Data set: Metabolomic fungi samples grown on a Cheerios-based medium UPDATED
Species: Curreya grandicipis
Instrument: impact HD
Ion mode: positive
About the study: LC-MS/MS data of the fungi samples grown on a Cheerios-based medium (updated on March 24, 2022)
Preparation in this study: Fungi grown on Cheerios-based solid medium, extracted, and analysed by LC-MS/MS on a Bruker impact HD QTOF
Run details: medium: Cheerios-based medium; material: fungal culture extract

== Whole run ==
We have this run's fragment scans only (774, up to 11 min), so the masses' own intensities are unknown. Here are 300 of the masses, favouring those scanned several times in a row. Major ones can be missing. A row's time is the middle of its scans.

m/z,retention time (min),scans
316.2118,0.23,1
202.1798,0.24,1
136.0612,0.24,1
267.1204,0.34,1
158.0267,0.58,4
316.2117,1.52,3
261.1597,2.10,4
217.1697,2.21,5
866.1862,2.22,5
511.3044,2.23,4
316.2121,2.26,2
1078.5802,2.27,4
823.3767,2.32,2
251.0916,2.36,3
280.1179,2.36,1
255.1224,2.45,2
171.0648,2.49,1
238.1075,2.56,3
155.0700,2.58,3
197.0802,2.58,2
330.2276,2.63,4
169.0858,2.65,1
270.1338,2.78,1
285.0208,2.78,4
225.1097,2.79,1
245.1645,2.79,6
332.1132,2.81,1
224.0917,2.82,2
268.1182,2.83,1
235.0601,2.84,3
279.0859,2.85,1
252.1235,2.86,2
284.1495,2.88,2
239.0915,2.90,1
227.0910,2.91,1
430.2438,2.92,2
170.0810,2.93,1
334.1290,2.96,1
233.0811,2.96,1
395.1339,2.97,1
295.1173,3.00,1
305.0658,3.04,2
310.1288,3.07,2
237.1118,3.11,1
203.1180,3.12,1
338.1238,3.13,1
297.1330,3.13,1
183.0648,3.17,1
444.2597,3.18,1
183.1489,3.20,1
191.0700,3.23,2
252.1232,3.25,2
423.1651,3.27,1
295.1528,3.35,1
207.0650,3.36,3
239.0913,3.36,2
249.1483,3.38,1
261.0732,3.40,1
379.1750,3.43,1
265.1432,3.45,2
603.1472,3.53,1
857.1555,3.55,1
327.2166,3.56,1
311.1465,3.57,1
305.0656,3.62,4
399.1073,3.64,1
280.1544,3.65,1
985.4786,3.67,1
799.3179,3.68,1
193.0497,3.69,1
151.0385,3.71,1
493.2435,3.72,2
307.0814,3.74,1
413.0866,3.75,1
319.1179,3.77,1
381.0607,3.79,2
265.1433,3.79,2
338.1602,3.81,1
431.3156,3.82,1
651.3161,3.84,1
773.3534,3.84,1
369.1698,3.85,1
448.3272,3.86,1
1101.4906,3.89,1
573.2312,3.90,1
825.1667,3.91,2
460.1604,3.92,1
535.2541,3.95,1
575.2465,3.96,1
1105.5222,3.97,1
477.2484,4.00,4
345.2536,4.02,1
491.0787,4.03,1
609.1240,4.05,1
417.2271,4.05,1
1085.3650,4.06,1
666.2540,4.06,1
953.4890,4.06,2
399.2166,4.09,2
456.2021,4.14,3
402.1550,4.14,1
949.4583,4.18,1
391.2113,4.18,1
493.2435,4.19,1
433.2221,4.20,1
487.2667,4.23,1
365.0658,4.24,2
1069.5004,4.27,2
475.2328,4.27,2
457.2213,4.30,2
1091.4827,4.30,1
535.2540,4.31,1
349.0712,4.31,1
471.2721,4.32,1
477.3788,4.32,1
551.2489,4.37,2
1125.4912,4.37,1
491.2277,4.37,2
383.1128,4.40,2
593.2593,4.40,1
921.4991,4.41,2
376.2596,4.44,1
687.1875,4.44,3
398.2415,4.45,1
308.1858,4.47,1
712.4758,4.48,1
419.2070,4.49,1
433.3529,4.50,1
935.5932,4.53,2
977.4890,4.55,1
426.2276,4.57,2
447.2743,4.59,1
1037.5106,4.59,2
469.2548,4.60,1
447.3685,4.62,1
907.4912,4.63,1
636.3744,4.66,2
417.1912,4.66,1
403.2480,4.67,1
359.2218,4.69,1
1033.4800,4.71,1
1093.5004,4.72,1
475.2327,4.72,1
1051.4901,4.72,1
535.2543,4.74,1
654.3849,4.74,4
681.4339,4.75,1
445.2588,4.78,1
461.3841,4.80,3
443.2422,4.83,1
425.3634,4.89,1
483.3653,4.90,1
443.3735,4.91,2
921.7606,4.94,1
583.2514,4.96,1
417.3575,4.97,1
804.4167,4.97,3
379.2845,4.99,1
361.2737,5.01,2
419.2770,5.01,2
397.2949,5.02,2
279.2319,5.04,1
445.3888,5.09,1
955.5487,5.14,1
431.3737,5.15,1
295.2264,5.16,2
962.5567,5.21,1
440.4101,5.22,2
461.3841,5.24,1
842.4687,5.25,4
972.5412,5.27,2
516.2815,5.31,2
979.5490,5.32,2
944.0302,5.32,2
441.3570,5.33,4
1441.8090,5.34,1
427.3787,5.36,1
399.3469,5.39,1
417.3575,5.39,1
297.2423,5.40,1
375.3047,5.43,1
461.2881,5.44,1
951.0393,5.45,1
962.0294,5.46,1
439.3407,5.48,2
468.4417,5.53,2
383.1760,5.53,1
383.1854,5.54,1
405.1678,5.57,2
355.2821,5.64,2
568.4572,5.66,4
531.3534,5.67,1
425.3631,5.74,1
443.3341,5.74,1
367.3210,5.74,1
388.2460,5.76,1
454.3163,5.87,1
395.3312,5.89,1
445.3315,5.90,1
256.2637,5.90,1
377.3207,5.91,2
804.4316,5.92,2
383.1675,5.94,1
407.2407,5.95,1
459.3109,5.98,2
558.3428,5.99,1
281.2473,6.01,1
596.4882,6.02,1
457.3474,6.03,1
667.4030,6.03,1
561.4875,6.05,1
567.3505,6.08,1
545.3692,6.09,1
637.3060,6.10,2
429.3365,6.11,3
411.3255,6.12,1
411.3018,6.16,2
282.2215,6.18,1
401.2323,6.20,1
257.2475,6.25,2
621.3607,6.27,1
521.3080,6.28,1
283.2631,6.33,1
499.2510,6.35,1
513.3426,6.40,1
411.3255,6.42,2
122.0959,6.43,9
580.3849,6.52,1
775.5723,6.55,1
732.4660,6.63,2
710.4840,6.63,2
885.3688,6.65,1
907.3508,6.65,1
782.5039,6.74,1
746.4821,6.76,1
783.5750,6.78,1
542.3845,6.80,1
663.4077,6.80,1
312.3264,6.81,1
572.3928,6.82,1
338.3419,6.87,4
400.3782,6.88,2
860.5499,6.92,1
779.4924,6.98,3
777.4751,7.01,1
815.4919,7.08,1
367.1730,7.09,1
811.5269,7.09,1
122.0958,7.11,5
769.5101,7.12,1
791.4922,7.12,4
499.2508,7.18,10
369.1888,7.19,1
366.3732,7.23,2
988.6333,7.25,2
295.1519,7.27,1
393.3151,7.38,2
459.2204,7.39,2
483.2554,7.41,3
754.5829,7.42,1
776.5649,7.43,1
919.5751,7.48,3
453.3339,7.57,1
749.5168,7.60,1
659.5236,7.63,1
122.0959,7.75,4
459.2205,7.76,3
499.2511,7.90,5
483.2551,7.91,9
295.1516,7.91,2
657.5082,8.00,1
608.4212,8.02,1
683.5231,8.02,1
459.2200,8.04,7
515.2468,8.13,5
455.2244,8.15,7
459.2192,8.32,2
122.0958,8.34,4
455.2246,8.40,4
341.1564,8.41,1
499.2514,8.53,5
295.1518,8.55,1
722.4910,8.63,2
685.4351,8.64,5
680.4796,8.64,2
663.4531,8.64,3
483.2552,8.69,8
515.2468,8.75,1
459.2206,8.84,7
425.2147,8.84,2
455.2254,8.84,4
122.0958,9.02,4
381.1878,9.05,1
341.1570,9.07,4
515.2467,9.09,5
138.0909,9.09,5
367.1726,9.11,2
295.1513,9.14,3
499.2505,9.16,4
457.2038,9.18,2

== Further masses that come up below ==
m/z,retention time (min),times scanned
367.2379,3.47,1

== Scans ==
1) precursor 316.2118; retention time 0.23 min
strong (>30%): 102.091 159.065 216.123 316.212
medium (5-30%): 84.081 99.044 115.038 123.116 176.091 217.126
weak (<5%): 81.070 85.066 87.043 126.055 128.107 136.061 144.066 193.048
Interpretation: Tentatively COC(=O)CCC(=O)OCCN1C(C)(C)CC(O)CC1(C)C or a related isomer (C16H29NO5, [M+H]+). Estimated probability 0.52.
Ranked candidates for C16H29NO5 [M+H]+:
- 0.37 COC(=O)CCC(=O)OCCN1C(C)(C)CC(O)CC1(C)C
- 0.06 C=C(CC(=O)OC)OOCCN1C(C)(C)CC(O)CC1(C)C
- 0.03 COC(=O)CCC(=O)OCCN1C(C)(C)CCC(O)C1(C)C
- 0.54 other
Annotated peaks:
- 316.212 C16H30NO5+ (precursor)
- 216.123 C10H18NO4+
- 176.091 C7H14NO4+
- 159.065 C7H11O4+
- 128.107 C7H14NO+
- 123.116 C9H15+
- 115.038 C5H7O3+
- 102.091 C5H12NO+
- 99.044 C5H7O2+
- 84.081 C5H10N+
- 81.070 C6H9+

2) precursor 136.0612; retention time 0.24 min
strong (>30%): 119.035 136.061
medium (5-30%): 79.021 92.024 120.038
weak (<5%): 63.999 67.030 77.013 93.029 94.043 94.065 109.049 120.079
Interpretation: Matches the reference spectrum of Adenine. Formula C5H5N5, ion [M+H]+, structure n1cnc(N)c2nc[nH]c12.
Annotated peaks:
- 136.061 C5H6N5+ (precursor)
- 119.035 C5H3N4+
- 92.024 C4H2N3+

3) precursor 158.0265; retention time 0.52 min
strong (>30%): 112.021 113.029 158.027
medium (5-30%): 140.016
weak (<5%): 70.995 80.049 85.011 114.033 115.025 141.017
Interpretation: [M+H]+ of C6H7NO2S, probably Cc1ncsc1CC(=O)O. Estimated probability 0.74.
Ranked candidates for C6H7NO2S [M+H]+:
- 0.74 Cc1ncsc1CC(=O)O
- 0.26 other
Annotated peaks:
- 158.027 C6H8NO2S+ (precursor)
- 140.016 C6H6NOS+
- 112.021 C5H6NS+

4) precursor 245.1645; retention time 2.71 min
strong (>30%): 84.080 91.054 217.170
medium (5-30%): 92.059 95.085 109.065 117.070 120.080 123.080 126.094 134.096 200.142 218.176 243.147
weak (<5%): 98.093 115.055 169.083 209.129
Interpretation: C15H21N2O+; most likely C15H20N2O as [M+H]+. No structure assigned. Estimated probability 0.94.
Ranked candidates for C15H20N2O [M+H]+:
- 0.35 Verruculotoxin, OC1=NC(Cc2ccccc2)CN2CCCCC12
- 0.65 other
Annotated peaks:
- 217.170 C14H21N2+
- 200.142 C14H18N+
- 134.096 C9H12N+
- 120.080 C8H10N+
- 117.070 C9H9+
- 109.065 C7H9O+
- 95.085 C7H11+
- 91.054 C7H7+
- 84.080 C5H10N+

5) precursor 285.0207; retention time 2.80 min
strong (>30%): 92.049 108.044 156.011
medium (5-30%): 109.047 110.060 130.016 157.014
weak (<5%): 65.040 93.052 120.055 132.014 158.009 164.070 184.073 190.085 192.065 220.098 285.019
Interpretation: [M+H]+ of Sulfachloropyridazine (C10H9ClN4O2S); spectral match. Nc1ccc(S(=O)(=O)Nc2ccc(Cl)nn2)cc1.
Annotated peaks:
- 285.019 C10H10ClN4O2S+ (precursor)
- 156.011 C6H6NO2S+ from *S(=O)(=O)c1ccc(N)cc1
- 130.016 C4H5ClN3+ from *Nc1ccc(Cl)nn1
- 120.055 C6H6N3+
- 110.060 C6H8NO+
- 108.044 C6H6NO+
- 92.049 C6H6N+ from *c1ccc(N)cc1

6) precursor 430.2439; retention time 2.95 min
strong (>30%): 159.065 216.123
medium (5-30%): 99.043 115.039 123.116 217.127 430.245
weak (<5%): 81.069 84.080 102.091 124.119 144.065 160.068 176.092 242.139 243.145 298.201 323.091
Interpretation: [M+H]+ of C21H35NO8, probably COC(=O)CCC(=O)OCCN1C(C)(C)CC(OC(=O)CCC(=O)OC)CC1(C)C. Estimated probability 0.78.
Ranked candidates for C21H35NO8 [M+H]+:
- 0.78 COC(=O)CCC(=O)OCCN1C(C)(C)CC(OC(=O)CCC(=O)OC)CC1(C)C
- 0.22 other
Annotated peaks:
- 430.245 C21H36NO8+ (precursor)
- 216.123 C10H18NO4+
- 159.065 C7H11O4+ from *CCOC(=O)CCC(=O)OC
- 123.116 C9H15+
- 115.039 C5H7O3+ from *C(=O)CCC(=O)OC
- 102.091 C5H12NO+
- 99.043 C5H7O2+

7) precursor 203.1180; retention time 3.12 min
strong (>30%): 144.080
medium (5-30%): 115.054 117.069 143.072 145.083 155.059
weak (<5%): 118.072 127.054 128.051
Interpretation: C12H14N2O, seen as [M+H]+. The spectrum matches N-Acetyltryptamine, CC(=O)NCCc1c[nH]c2ccccc12 (MSI level 2).
Annotated peaks:
- 155.059 C10H7N2+
- 144.080 C10H10N+ from *CCc1c[nH]c2ccccc12
- 143.072 C10H9N+•
- 127.054 C10H7+
- 117.069 C9H9+
- 115.054 C9H7+

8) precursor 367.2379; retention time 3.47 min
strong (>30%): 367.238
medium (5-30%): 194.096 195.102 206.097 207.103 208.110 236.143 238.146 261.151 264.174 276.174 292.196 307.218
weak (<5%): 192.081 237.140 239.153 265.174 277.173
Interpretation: Level 2: Fumigaclavine C | C23H30N2O2 | [M+H]+ | C=CC(C)(C)c1[nH]c2cccc3c2c1CC1C3C(OC(C)=O)C(C)CN1C.
Annotated peaks:
- 367.238 C23H31N2O2+ (precursor)
- 276.174 C20H22N+
- 264.174 C19H22N+
- 261.151 C19H19N+•
- 239.153 C16H19N2+
- 238.146 C16H18N2+•
- 236.143 C17H18N+
- 207.103 C15H13N+•
- 194.096 C14H12N+

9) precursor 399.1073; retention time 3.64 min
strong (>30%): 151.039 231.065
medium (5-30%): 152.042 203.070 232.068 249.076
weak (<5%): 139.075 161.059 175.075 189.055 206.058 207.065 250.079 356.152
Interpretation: Tentatively Mitorubrinol, Cc1cc(O)cc(O)c1C(=O)OC1(C)C(=O)C=C2C=C(C=CCO)OC=C2C1=O or a related isomer (C21H18O8, [M+H]+). Estimated probability 0.51.
Ranked candidates:
- 0.40 Mitorubrinol, Cc1cc(O)cc(O)c1C(=O)OC1(C)C(=O)C=C2C=C(C=CCO)OC=C2C1=O as [M+H]+
- 0.04 Montagnuphilone A, Cc1cc(O)cc(O)c1C(=O)OC1CC2=C(COC(C=CC(=O)O)=C2)C(=O)C1(C)O as [M+H-H2O]+
- 0.56 other
Annotated peaks:
- 231.065 C13H11O4+
- 207.065 C11H11O4+
- 203.070 C12H11O3+
- 151.039 C8H7O3+

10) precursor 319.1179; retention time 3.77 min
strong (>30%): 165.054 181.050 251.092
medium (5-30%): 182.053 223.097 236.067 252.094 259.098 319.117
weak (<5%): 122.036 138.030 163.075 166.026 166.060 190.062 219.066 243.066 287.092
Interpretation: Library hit: Dechlorogriseofulvin; C17H18O6; [M+H]+; COC1=CC(=O)CC(C)C12Oc1cc(OC)cc(OC)c1C2=O.
Annotated peaks:
- 319.117 C17H19O6+ (precursor)
- 181.050 C9H9O4+
- 165.054 C9H9O3+
- 163.075 C10H11O2+

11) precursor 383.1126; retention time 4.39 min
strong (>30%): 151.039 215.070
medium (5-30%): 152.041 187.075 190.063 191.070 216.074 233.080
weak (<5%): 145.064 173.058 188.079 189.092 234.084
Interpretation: Tentatively mitorubrin, CC=CC1=CC2=CC(=O)C(C)(OC(=O)c3c(C)cc(O)cc3O)C(=O)C2=CO1 (C21H18O7, [M+H]+). Estimated probability 0.56.
Ranked candidates:
- 0.56 mitorubrin, CC=CC1=CC2=CC(=O)C(C)(OC(=O)c3c(C)cc(O)cc3O)C(=O)C2=CO1 as [M+H]+
- 0.03 Purpurquinone C, CC=CC1=CC2=CC(=O)C(C)(OC(=O)c3c(C)cc(O)cc3O)C(=O)C2(O)CO1 as [M+H-H2O]+
- 0.03 Talaraculone F, Cc1cc(O)cc(O)c1C(=O)OC1C2=COC(C=CCO)=CC2=CC(=O)C1(C)O as [M+H-H2O]+
- 0.38 other
Annotated peaks:
- 233.080 C13H13O4+
- 215.070 C13H11O3+
- 191.070 C11H11O3+
- 187.075 C12H11O2+
- 151.039 C8H7O3+

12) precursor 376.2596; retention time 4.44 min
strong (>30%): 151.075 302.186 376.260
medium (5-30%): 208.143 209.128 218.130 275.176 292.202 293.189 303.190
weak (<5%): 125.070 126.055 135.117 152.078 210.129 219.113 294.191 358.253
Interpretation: Tentatively CC(C)(C)C(=O)Nc1cc(NC(=O)C(C)(C)C)cc(NC(=O)C(C)(C)C)c1 (C21H33N3O3, [M+H]+). Estimated probability 0.68. Class: Benzene and substituted derivatives.
Ranked candidates for C21H33N3O3 [M+H]+:
- 0.68 CC(C)(C)C(=O)Nc1cc(NC(=O)C(C)(C)C)cc(NC(=O)C(C)(C)C)c1
- 0.32 other
Annotated peaks:
- 376.260 C21H34N3O3+ (precursor)
- 302.186 C17H24N3O2+
- 219.113 C12H15N2O2+
- 218.130 C14H18O2+•
- 209.128 C11H17N2O2+
- 208.143 C11H18N3O+
- 151.075 C9H11O2+
- 135.117 C10H15+
- 126.055 C6H8NO2+

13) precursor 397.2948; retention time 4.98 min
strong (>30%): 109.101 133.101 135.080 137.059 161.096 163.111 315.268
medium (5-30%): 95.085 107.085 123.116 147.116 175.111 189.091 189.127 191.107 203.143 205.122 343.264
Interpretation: [M+H]+ of Radiclonic acid (C23H40O5); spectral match. CCC(C)CC(C)CC(CO)CC(C)C=C(C)C=C(CC(C)C(=O)O)C(=O)O Chain, branch and double-bond positions are not determined.
Annotated peaks:
- 315.268 C22H35O+
- 205.122 C13H17O2+
- 203.143 C14H19O+
- 191.107 C12H15O2+
- 189.127 C13H17O+
- 189.091 C12H13O2+
- 175.111 C12H15O+
- 163.111 C11H15O+
- 161.096 C11H13O+
- 147.116 C11H15+
- 137.059 C8H9O2+
- 135.080 C9H11O+
- 133.101 C10H13+
- 123.116 C9H15+
- 109.101 C8H13+
- 107.085 C8H11+
- 95.085 C7H11+

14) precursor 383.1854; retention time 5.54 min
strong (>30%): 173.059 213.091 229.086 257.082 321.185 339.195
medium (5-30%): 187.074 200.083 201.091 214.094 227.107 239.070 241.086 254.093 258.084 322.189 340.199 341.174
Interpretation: Tentatively Monascorubrin, CC=CC1=CC2=CC3=C(C(=O)CCCCCCC)C(=O)OC3(C)C(=O)C2=CO1 or a related isomer (C23H26O5, [M+H]+). Estimated probability 0.51.
Ranked candidates for C23H26O5 [M+H]+:
- 0.39 Monascorubrin, CC=CC1=CC2=CC3=C(C(=O)CCCCCCC)C(=O)OC3(C)C(=O)C2=CO1
- 0.61 other
Annotated peaks:
- 341.174 C21H25O4+
- 339.195 C22H27O3+
- 254.093 C16H14O3+•
- 241.086 C15H13O3+
- 239.070 C15H11O3+
- 229.086 C14H13O3+
- 227.107 C15H15O2+
- 213.091 C14H13O2+
- 201.091 C13H13O2+
- 200.083 C13H12O2+•
- 187.074 C12H11O2+
- 173.059 C11H9O2+

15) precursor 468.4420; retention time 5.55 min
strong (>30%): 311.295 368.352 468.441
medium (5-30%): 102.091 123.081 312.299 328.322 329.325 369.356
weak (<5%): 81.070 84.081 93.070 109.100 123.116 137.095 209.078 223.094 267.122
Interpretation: Tentatively CCCCCCCCCCCCCCCCCC(=O)OCCN1C(C)(C)CC(O)CC1(C)C or a related isomer (C29H57NO3, [M+H]+).

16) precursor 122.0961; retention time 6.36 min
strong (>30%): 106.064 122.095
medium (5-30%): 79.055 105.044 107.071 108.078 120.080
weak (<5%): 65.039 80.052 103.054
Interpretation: C8H12N+; most likely C8H11N as [M+H]+. No structure assigned. Estimated probability 0.97.
Ranked candidates for C8H11N [M+H]+:
- 0.38 2,4,6-Trimethylpyridine, Cc1cc(C)nc(C)c1
- 0.04 2,3,6-trimethylpyridine, Cc1ccc(C)c(C)n1
- 0.58 other
Annotated peaks:
- 122.095 C8H12N+ (precursor)
- 106.064 C7H8N+
- 79.055 C6H7+
- 65.039 C5H5+

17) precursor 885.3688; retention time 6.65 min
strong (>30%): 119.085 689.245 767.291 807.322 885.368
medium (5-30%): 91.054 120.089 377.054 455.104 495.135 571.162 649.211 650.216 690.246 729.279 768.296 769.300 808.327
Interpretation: Tentatively CC(C)(c1ccccc1)c1ccc(OP2(=O)OCC3(CO2)COP(=O)(Oc2ccc(C(C)(C)c4ccccc4)cc2C(C)(C)c2ccccc2)OC3)c(C(C)(C)c2ccccc2)c1 (C53H58O8P2, [M+H]+). Estimated probability 0.55.
Ranked candidates for C53H58O8P2 [M+H]+:
- 0.55 CC(C)(c1ccccc1)c1ccc(OP2(=O)OCC3(CO2)COP(=O)(Oc2ccc(C(C)(C)c4ccccc4)cc2C(C)(C)c2ccccc2)OC3)c(C(C)(C)c2ccccc2)c1
- 0.45 other
Annotated peaks:
- 885.368 C53H59O8P2+ (precursor)
- 807.322 C47H53O8P2+
- 767.291 C51H44O5P+
- 689.245 C45H38O5P+
- 571.162 C29H33O8P2+
- 377.054 C14H19O8P2+
- 119.085 C9H11+
- 91.054 C7H7+

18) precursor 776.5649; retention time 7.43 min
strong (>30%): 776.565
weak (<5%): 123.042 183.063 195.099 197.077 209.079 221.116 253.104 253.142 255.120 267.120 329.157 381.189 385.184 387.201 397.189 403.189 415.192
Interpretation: Likely the lipid HexCer 37:3;O3 (C43H79NO9, [M+Na]+). This ion alone may not settle the call. Estimated probability 0.88.
Annotated peaks:
- 776.565 C43H79NNaO9+ (precursor)
- 415.192 C18H32NaO9+
- 387.201 C19H31O8+
- 385.184 C19H29O8+
- 329.157 C14H26NaO7+
- 267.120 C12H20NaO5+
- 255.120 C11H20NaO5+
- 253.142 C14H21O4+
- 253.104 C11H18NaO5+
- 221.116 C13H17O3+
- 209.079 C11H13O4+
- 197.077 C8H14NaO4+
- 195.099 C9H16NaO3+
- 183.063 C7H12NaO4+

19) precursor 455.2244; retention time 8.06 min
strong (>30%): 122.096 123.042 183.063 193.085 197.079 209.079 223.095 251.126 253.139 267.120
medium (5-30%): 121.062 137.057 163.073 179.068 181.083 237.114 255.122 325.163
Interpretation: C21H36NaO9+; most likely C21H36O9 as [M+Na]+. No structure assigned. Estimated probability 0.88.
Annotated peaks:
- 325.163 C17H25O6+
- 267.120 C12H20NaO5+
- 255.122 C13H19O5+
- 251.126 C14H19O4+
- 197.079 C10H13O4+
- 193.085 C11H13O3+
- 183.063 C7H12NaO4+
- 181.083 C8H14NaO3+
- 179.068 C8H12NaO3+
- 163.073 C8H12NaO2+
- 137.057 C6H10NaO2+
- 121.062 C6H10NaO+

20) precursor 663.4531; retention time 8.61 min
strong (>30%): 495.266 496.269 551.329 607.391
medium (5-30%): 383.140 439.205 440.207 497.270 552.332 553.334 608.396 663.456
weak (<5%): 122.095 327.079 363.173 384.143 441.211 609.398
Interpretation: Putatively Tris(2,4-di-tert-butylphenyl)phosphate (C42H63O4P, [M+H]+): CC(C)(C)c1ccc(OP(=O)(Oc2ccc(C(C)(C)C)cc2C(C)(C)C)Oc2ccc(C(C)(C)C)cc2C(C)(C)C)c(C(C)(C)C)c1 Regioisomers cannot be ruled out by MS2.
Annotated peaks:
- 663.456 C42H64O4P+ (precursor)
- 607.391 C38H56O4P+
- 551.329 C34H48O4P+
- 495.266 C30H40O4P+
- 383.140 C22H24O4P+

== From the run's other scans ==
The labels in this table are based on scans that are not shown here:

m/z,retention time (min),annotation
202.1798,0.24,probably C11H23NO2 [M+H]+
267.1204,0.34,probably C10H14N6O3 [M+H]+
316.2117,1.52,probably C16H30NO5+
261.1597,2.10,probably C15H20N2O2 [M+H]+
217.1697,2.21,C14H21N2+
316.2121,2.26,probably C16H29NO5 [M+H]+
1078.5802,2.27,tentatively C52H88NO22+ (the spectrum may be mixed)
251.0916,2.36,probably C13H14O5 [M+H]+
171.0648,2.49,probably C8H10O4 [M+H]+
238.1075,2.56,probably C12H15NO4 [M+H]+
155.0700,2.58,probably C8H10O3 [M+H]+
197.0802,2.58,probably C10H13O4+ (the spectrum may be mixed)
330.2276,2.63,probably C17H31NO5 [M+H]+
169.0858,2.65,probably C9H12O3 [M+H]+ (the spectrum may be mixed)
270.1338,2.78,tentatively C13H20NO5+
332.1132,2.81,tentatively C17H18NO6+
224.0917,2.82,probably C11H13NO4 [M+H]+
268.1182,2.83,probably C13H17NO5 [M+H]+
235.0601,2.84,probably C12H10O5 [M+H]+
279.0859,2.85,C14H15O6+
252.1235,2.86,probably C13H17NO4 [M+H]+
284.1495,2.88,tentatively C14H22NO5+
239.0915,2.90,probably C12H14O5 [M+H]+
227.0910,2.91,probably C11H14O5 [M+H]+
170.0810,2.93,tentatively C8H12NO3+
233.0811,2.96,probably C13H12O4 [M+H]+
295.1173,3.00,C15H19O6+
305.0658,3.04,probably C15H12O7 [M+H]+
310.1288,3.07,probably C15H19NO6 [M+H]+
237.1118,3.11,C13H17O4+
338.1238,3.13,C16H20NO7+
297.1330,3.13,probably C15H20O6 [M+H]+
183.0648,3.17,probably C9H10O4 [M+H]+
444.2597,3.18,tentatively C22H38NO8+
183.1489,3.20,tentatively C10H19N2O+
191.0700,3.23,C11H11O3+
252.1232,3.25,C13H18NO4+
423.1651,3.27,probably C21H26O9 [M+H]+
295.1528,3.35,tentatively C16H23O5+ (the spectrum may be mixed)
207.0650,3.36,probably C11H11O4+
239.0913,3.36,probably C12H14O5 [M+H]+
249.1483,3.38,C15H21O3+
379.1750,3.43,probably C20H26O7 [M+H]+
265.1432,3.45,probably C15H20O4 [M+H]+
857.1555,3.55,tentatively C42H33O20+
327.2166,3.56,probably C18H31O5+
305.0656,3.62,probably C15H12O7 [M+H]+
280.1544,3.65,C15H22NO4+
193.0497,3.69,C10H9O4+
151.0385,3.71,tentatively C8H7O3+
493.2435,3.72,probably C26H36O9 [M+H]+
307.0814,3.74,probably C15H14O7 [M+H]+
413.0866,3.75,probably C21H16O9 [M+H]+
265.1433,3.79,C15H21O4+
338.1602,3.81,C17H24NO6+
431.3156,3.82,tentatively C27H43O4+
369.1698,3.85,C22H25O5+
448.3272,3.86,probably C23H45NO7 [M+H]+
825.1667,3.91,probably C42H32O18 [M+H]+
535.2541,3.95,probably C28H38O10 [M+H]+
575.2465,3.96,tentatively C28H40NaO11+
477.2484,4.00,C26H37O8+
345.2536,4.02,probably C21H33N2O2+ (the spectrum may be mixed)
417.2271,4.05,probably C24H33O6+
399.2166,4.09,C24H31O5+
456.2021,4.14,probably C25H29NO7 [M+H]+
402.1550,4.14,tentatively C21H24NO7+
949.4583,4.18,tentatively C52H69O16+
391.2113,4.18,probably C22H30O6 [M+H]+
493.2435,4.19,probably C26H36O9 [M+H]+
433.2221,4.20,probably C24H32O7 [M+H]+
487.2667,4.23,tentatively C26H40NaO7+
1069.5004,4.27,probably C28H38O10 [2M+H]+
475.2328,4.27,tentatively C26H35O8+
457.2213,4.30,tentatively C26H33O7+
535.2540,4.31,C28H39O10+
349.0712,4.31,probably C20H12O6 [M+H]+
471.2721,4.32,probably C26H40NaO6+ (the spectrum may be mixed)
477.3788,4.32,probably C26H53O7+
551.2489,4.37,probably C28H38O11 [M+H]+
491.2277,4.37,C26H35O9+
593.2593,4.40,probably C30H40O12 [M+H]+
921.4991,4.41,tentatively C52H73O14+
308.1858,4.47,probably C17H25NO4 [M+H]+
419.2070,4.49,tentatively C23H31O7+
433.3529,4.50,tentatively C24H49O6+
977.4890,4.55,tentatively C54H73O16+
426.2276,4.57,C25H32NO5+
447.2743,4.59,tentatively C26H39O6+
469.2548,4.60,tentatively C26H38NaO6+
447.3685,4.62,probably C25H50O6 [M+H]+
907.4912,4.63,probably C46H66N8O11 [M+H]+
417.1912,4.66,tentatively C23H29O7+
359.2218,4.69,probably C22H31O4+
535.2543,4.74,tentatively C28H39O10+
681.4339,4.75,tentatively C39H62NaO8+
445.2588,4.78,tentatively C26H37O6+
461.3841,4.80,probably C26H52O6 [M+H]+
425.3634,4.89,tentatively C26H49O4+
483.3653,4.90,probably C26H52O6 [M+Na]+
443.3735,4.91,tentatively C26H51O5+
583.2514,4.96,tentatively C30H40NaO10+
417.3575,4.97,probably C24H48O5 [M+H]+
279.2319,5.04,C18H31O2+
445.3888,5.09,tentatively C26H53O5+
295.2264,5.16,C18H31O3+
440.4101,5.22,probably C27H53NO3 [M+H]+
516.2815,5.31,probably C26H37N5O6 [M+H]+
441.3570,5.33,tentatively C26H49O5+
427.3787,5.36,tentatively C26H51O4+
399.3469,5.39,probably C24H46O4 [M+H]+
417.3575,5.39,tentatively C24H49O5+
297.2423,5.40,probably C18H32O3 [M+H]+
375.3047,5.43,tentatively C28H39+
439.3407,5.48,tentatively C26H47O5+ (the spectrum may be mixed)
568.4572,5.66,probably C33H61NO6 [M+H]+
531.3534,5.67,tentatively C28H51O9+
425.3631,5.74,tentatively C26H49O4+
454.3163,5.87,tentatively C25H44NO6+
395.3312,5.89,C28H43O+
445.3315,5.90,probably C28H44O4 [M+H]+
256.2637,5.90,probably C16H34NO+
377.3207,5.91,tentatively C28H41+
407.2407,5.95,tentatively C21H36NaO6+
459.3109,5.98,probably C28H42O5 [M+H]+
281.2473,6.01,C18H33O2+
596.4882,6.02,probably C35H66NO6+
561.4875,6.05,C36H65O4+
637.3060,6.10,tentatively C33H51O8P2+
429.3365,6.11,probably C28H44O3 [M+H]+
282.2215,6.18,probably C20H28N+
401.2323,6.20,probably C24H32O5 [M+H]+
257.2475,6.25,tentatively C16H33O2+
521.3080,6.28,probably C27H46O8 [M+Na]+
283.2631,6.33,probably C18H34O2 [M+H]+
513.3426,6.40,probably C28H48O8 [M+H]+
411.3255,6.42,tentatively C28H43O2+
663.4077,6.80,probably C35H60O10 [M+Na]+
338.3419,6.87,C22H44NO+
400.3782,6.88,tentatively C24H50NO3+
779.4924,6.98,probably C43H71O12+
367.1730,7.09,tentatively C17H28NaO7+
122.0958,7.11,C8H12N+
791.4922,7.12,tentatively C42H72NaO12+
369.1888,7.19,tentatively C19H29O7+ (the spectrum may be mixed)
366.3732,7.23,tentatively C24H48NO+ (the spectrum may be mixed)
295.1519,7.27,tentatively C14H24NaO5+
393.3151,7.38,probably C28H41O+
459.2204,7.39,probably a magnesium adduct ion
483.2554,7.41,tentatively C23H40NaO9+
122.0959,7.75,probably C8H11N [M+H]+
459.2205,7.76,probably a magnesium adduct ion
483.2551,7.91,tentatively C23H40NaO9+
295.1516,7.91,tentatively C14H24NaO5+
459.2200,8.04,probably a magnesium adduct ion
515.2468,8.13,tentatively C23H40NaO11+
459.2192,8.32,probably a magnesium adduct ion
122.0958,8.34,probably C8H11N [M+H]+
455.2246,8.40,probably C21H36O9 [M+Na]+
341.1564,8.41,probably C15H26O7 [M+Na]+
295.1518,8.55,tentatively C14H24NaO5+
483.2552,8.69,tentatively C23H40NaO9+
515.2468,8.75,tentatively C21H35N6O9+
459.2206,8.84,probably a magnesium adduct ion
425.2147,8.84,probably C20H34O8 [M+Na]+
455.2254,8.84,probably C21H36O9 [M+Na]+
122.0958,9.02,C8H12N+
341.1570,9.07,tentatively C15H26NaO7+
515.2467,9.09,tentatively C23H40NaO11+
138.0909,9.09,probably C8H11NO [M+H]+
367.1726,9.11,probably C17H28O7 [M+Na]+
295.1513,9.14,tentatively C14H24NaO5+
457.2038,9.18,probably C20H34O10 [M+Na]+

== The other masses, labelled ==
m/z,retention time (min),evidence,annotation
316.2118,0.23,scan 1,"tentatively COC(=O)CCC(=O)OCCN1C(C)(C)CC(O)CC1(C)C or an isomer, C16H29NO5 [M+H]+, usually a lab contaminant"
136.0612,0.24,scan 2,"putatively Adenine, C5H5N5 [M+H]+"
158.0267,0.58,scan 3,"likely Cc1ncsc1CC(=O)O, C6H7NO2S [M+H]+"
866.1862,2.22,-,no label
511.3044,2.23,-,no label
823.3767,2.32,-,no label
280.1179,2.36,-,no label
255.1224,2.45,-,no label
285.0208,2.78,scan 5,"putatively Sulfachloropyridazine, C10H9ClN4O2S [M+H]+, often an added standard"
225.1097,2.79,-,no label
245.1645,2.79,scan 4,probably C15H20N2O [M+H]+
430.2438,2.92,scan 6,"likely COC(=O)CCC(=O)OCCN1C(C)(C)CC(OC(=O)CCC(=O)OC)CC1(C)C, C21H35NO8 [M+H]+, usually a lab contaminant"
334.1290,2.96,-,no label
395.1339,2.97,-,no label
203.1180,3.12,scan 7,"putatively N-Acetyltryptamine, C12H14N2O [M+H]+"
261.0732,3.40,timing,probably [M+Na]+ of the molecule that gives 239.0913 (C12H14O5)
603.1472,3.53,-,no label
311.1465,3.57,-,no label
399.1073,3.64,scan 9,"tentatively Mitorubrinol or an isomer, C21H18O8 [M+H]+"
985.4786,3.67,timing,probably [2M+H]+ of the molecule that gives 493.2435 (C26H36O9)
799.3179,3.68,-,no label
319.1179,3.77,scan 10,"putatively Dechlorogriseofulvin, C17H18O6 [M+H]+"
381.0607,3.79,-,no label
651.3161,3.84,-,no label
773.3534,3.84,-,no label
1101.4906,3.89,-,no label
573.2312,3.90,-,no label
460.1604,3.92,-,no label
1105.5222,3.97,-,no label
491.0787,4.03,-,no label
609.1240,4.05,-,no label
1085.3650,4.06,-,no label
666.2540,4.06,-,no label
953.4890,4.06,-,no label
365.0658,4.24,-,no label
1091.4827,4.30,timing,probably [2M+Na]+ of the molecule that gives 1069.5004 (C28H38O10)
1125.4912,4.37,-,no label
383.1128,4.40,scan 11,"tentatively mitorubrin, C21H18O7 [M+H]+"
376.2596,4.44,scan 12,"tentatively CC(C)(C)C(=O)Nc1cc(NC(=O)C(C)(C)C)cc(NC(=O)C(C)(C)C)c1, C21H33N3O3 [M+H]+, usually a lab contaminant"
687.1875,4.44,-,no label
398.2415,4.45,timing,"probably [M+Na]+ of the molecule that gives 376.2596 (C21H33N3O3), usually a lab contaminant"
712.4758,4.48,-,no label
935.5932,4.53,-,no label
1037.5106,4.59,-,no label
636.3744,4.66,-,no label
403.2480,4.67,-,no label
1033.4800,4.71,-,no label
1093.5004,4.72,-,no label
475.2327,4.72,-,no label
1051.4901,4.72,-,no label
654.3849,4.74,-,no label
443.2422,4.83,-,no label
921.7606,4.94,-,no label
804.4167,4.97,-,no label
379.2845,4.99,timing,probably [M+H-H2O]+ of the molecule that gives 397.2949 (putatively Radiclonic acid or an isomer)
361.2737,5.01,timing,probably [M+H-2H2O]+ of the molecule that gives 397.2949 (putatively Radiclonic acid or an isomer)
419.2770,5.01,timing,probably [M+Na]+ of the molecule that gives 397.2949 (putatively Radiclonic acid or an isomer)
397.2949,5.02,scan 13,"putatively Radiclonic acid or an isomer, C23H40O5 [M+H]+"
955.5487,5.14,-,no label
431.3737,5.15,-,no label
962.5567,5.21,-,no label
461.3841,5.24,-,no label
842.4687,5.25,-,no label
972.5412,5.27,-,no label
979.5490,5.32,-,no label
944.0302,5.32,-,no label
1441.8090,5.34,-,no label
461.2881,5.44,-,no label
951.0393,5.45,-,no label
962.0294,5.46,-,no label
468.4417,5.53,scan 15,"tentatively CCCCCCCCCCCCCCCCCC(=O)OCCN1C(C)(C)CC(O)CC1(C)C or an isomer, C29H57NO3 [M+H]+, usually a lab contaminant"
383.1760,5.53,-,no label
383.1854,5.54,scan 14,"tentatively Monascorubrin or an isomer, C23H26O5 [M+H]+"
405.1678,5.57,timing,probably [M+Na]+ of the molecule that gives 383.1854 (tentatively Monascorubrin or an isomer)
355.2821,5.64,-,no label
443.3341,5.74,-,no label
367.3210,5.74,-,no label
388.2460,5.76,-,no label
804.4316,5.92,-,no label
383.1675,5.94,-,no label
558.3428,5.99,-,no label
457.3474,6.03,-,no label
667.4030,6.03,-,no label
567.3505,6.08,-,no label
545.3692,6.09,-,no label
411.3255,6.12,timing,probably [M+H-H2O]+ of the molecule that gives 429.3365 (C28H44O3)
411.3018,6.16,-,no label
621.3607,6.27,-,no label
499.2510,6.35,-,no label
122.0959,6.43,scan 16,probably C8H11N [M+H]+
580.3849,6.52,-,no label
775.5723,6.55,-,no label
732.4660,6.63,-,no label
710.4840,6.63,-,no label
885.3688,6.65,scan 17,"tentatively CC(C)(c1ccccc1)c1ccc(OP2(=O)OCC3(CO2)COP(=O)(Oc2ccc(C(C)(C)c4ccccc4)cc2C(C)(C)c2ccccc2)OC3)c(C(C)(C)c2ccccc2)c1, C53H58O8P2 [M+H]+, usually a lab contaminant"
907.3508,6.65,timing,"probably [M+Na]+ of the molecule that gives 885.3688 (C53H58O8P2), usually a lab contaminant"
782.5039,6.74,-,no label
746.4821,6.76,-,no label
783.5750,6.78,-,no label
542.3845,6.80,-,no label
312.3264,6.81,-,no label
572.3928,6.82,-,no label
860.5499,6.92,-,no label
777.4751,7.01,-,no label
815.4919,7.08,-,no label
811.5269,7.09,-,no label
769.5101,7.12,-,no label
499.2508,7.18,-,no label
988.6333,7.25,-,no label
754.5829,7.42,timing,probably [M+H]+ of the molecule that gives 776.5649 (likely HexCer 37:3;O3)
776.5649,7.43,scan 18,"likely HexCer 37:3;O3, C43H79NO9 [M+Na]+"
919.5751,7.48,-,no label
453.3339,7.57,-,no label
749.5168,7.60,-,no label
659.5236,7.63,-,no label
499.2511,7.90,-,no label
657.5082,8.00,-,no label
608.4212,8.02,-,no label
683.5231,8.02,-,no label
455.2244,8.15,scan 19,probably C21H36O9 [M+Na]+
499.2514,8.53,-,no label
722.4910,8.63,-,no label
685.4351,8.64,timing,"probably [M+Na]+ of the molecule that gives 663.4531 (putatively Tris(2,4-di-tert-butylphenyl)phosphate), usually a lab contaminant"
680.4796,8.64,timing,"probably [M+NH4]+ of the molecule that gives 663.4531 (putatively Tris(2,4-di-tert-butylphenyl)phosphate), usually a lab contaminant"
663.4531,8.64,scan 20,"putatively Tris(2,4-di-tert-butylphenyl)phosphate, C42H63O4P [M+H]+, usually a lab contaminant"
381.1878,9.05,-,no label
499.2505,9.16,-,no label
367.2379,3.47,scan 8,"putatively Fumigaclavine C, C23H30N2O2 [M+H]+"

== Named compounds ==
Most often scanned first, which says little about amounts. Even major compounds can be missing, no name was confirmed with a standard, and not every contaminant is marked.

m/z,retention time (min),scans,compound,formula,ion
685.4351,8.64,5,"putatively Tris(2,4-di-tert-butylphenyl)phosphate, usually a lab contaminant",C42H63O4P,probably [M+Na]+
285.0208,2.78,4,"putatively Sulfachloropyridazine, often an added standard",C10H9ClN4O2S,[M+H]+
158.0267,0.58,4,likely Cc1ncsc1CC(=O)O,C6H7NO2S,[M+H]+
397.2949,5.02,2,putatively Radiclonic acid or an isomer,C23H40O5,[M+H]+
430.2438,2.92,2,"likely COC(=O)CCC(=O)OCCN1C(C)(C)CC(OC(=O)CCC(=O)OC)CC1(C)C, usually a lab contaminant",C21H35NO8,[M+H]+
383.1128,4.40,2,tentatively mitorubrin,C21H18O7,[M+H]+
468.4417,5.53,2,"tentatively CCCCCCCCCCCCCCCCCC(=O)OCCN1C(C)(C)CC(O)CC1(C)C or an isomer, usually a lab contaminant",C29H57NO3,[M+H]+
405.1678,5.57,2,tentatively Monascorubrin or an isomer,C23H26O5,probably [M+Na]+
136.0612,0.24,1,putatively Adenine,C5H5N5,[M+H]+
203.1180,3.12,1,putatively N-Acetyltryptamine,C12H14N2O,[M+H]+
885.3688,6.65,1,"tentatively CC(C)(c1ccccc1)c1ccc(OP2(=O)OCC3(CO2)COP(=O)(Oc2ccc(C(C)(C)c4ccccc4)cc2C(C)(C)c2ccccc2)OC3)c(C(C)(C)c2ccccc2)c1, usually a lab contaminant",C53H58O8P2,[M+H]+
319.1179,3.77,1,putatively Dechlorogriseofulvin,C17H18O6,[M+H]+
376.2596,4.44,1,"tentatively CC(C)(C)C(=O)Nc1cc(NC(=O)C(C)(C)C)cc(NC(=O)C(C)(C)C)c1, usually a lab contaminant",C21H33N3O3,[M+H]+
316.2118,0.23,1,"tentatively COC(=O)CCC(=O)OCCN1C(C)(C)CC(O)CC1(C)C or an isomer, usually a lab contaminant",C16H29NO5,[M+H]+
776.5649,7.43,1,likely HexCer 37:3;O3,C43H79NO9,[M+Na]+
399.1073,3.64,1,tentatively Mitorubrinol or an isomer,C21H18O8,[M+H]+
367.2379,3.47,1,putatively Fumigaclavine C,C23H30N2O2,[M+H]+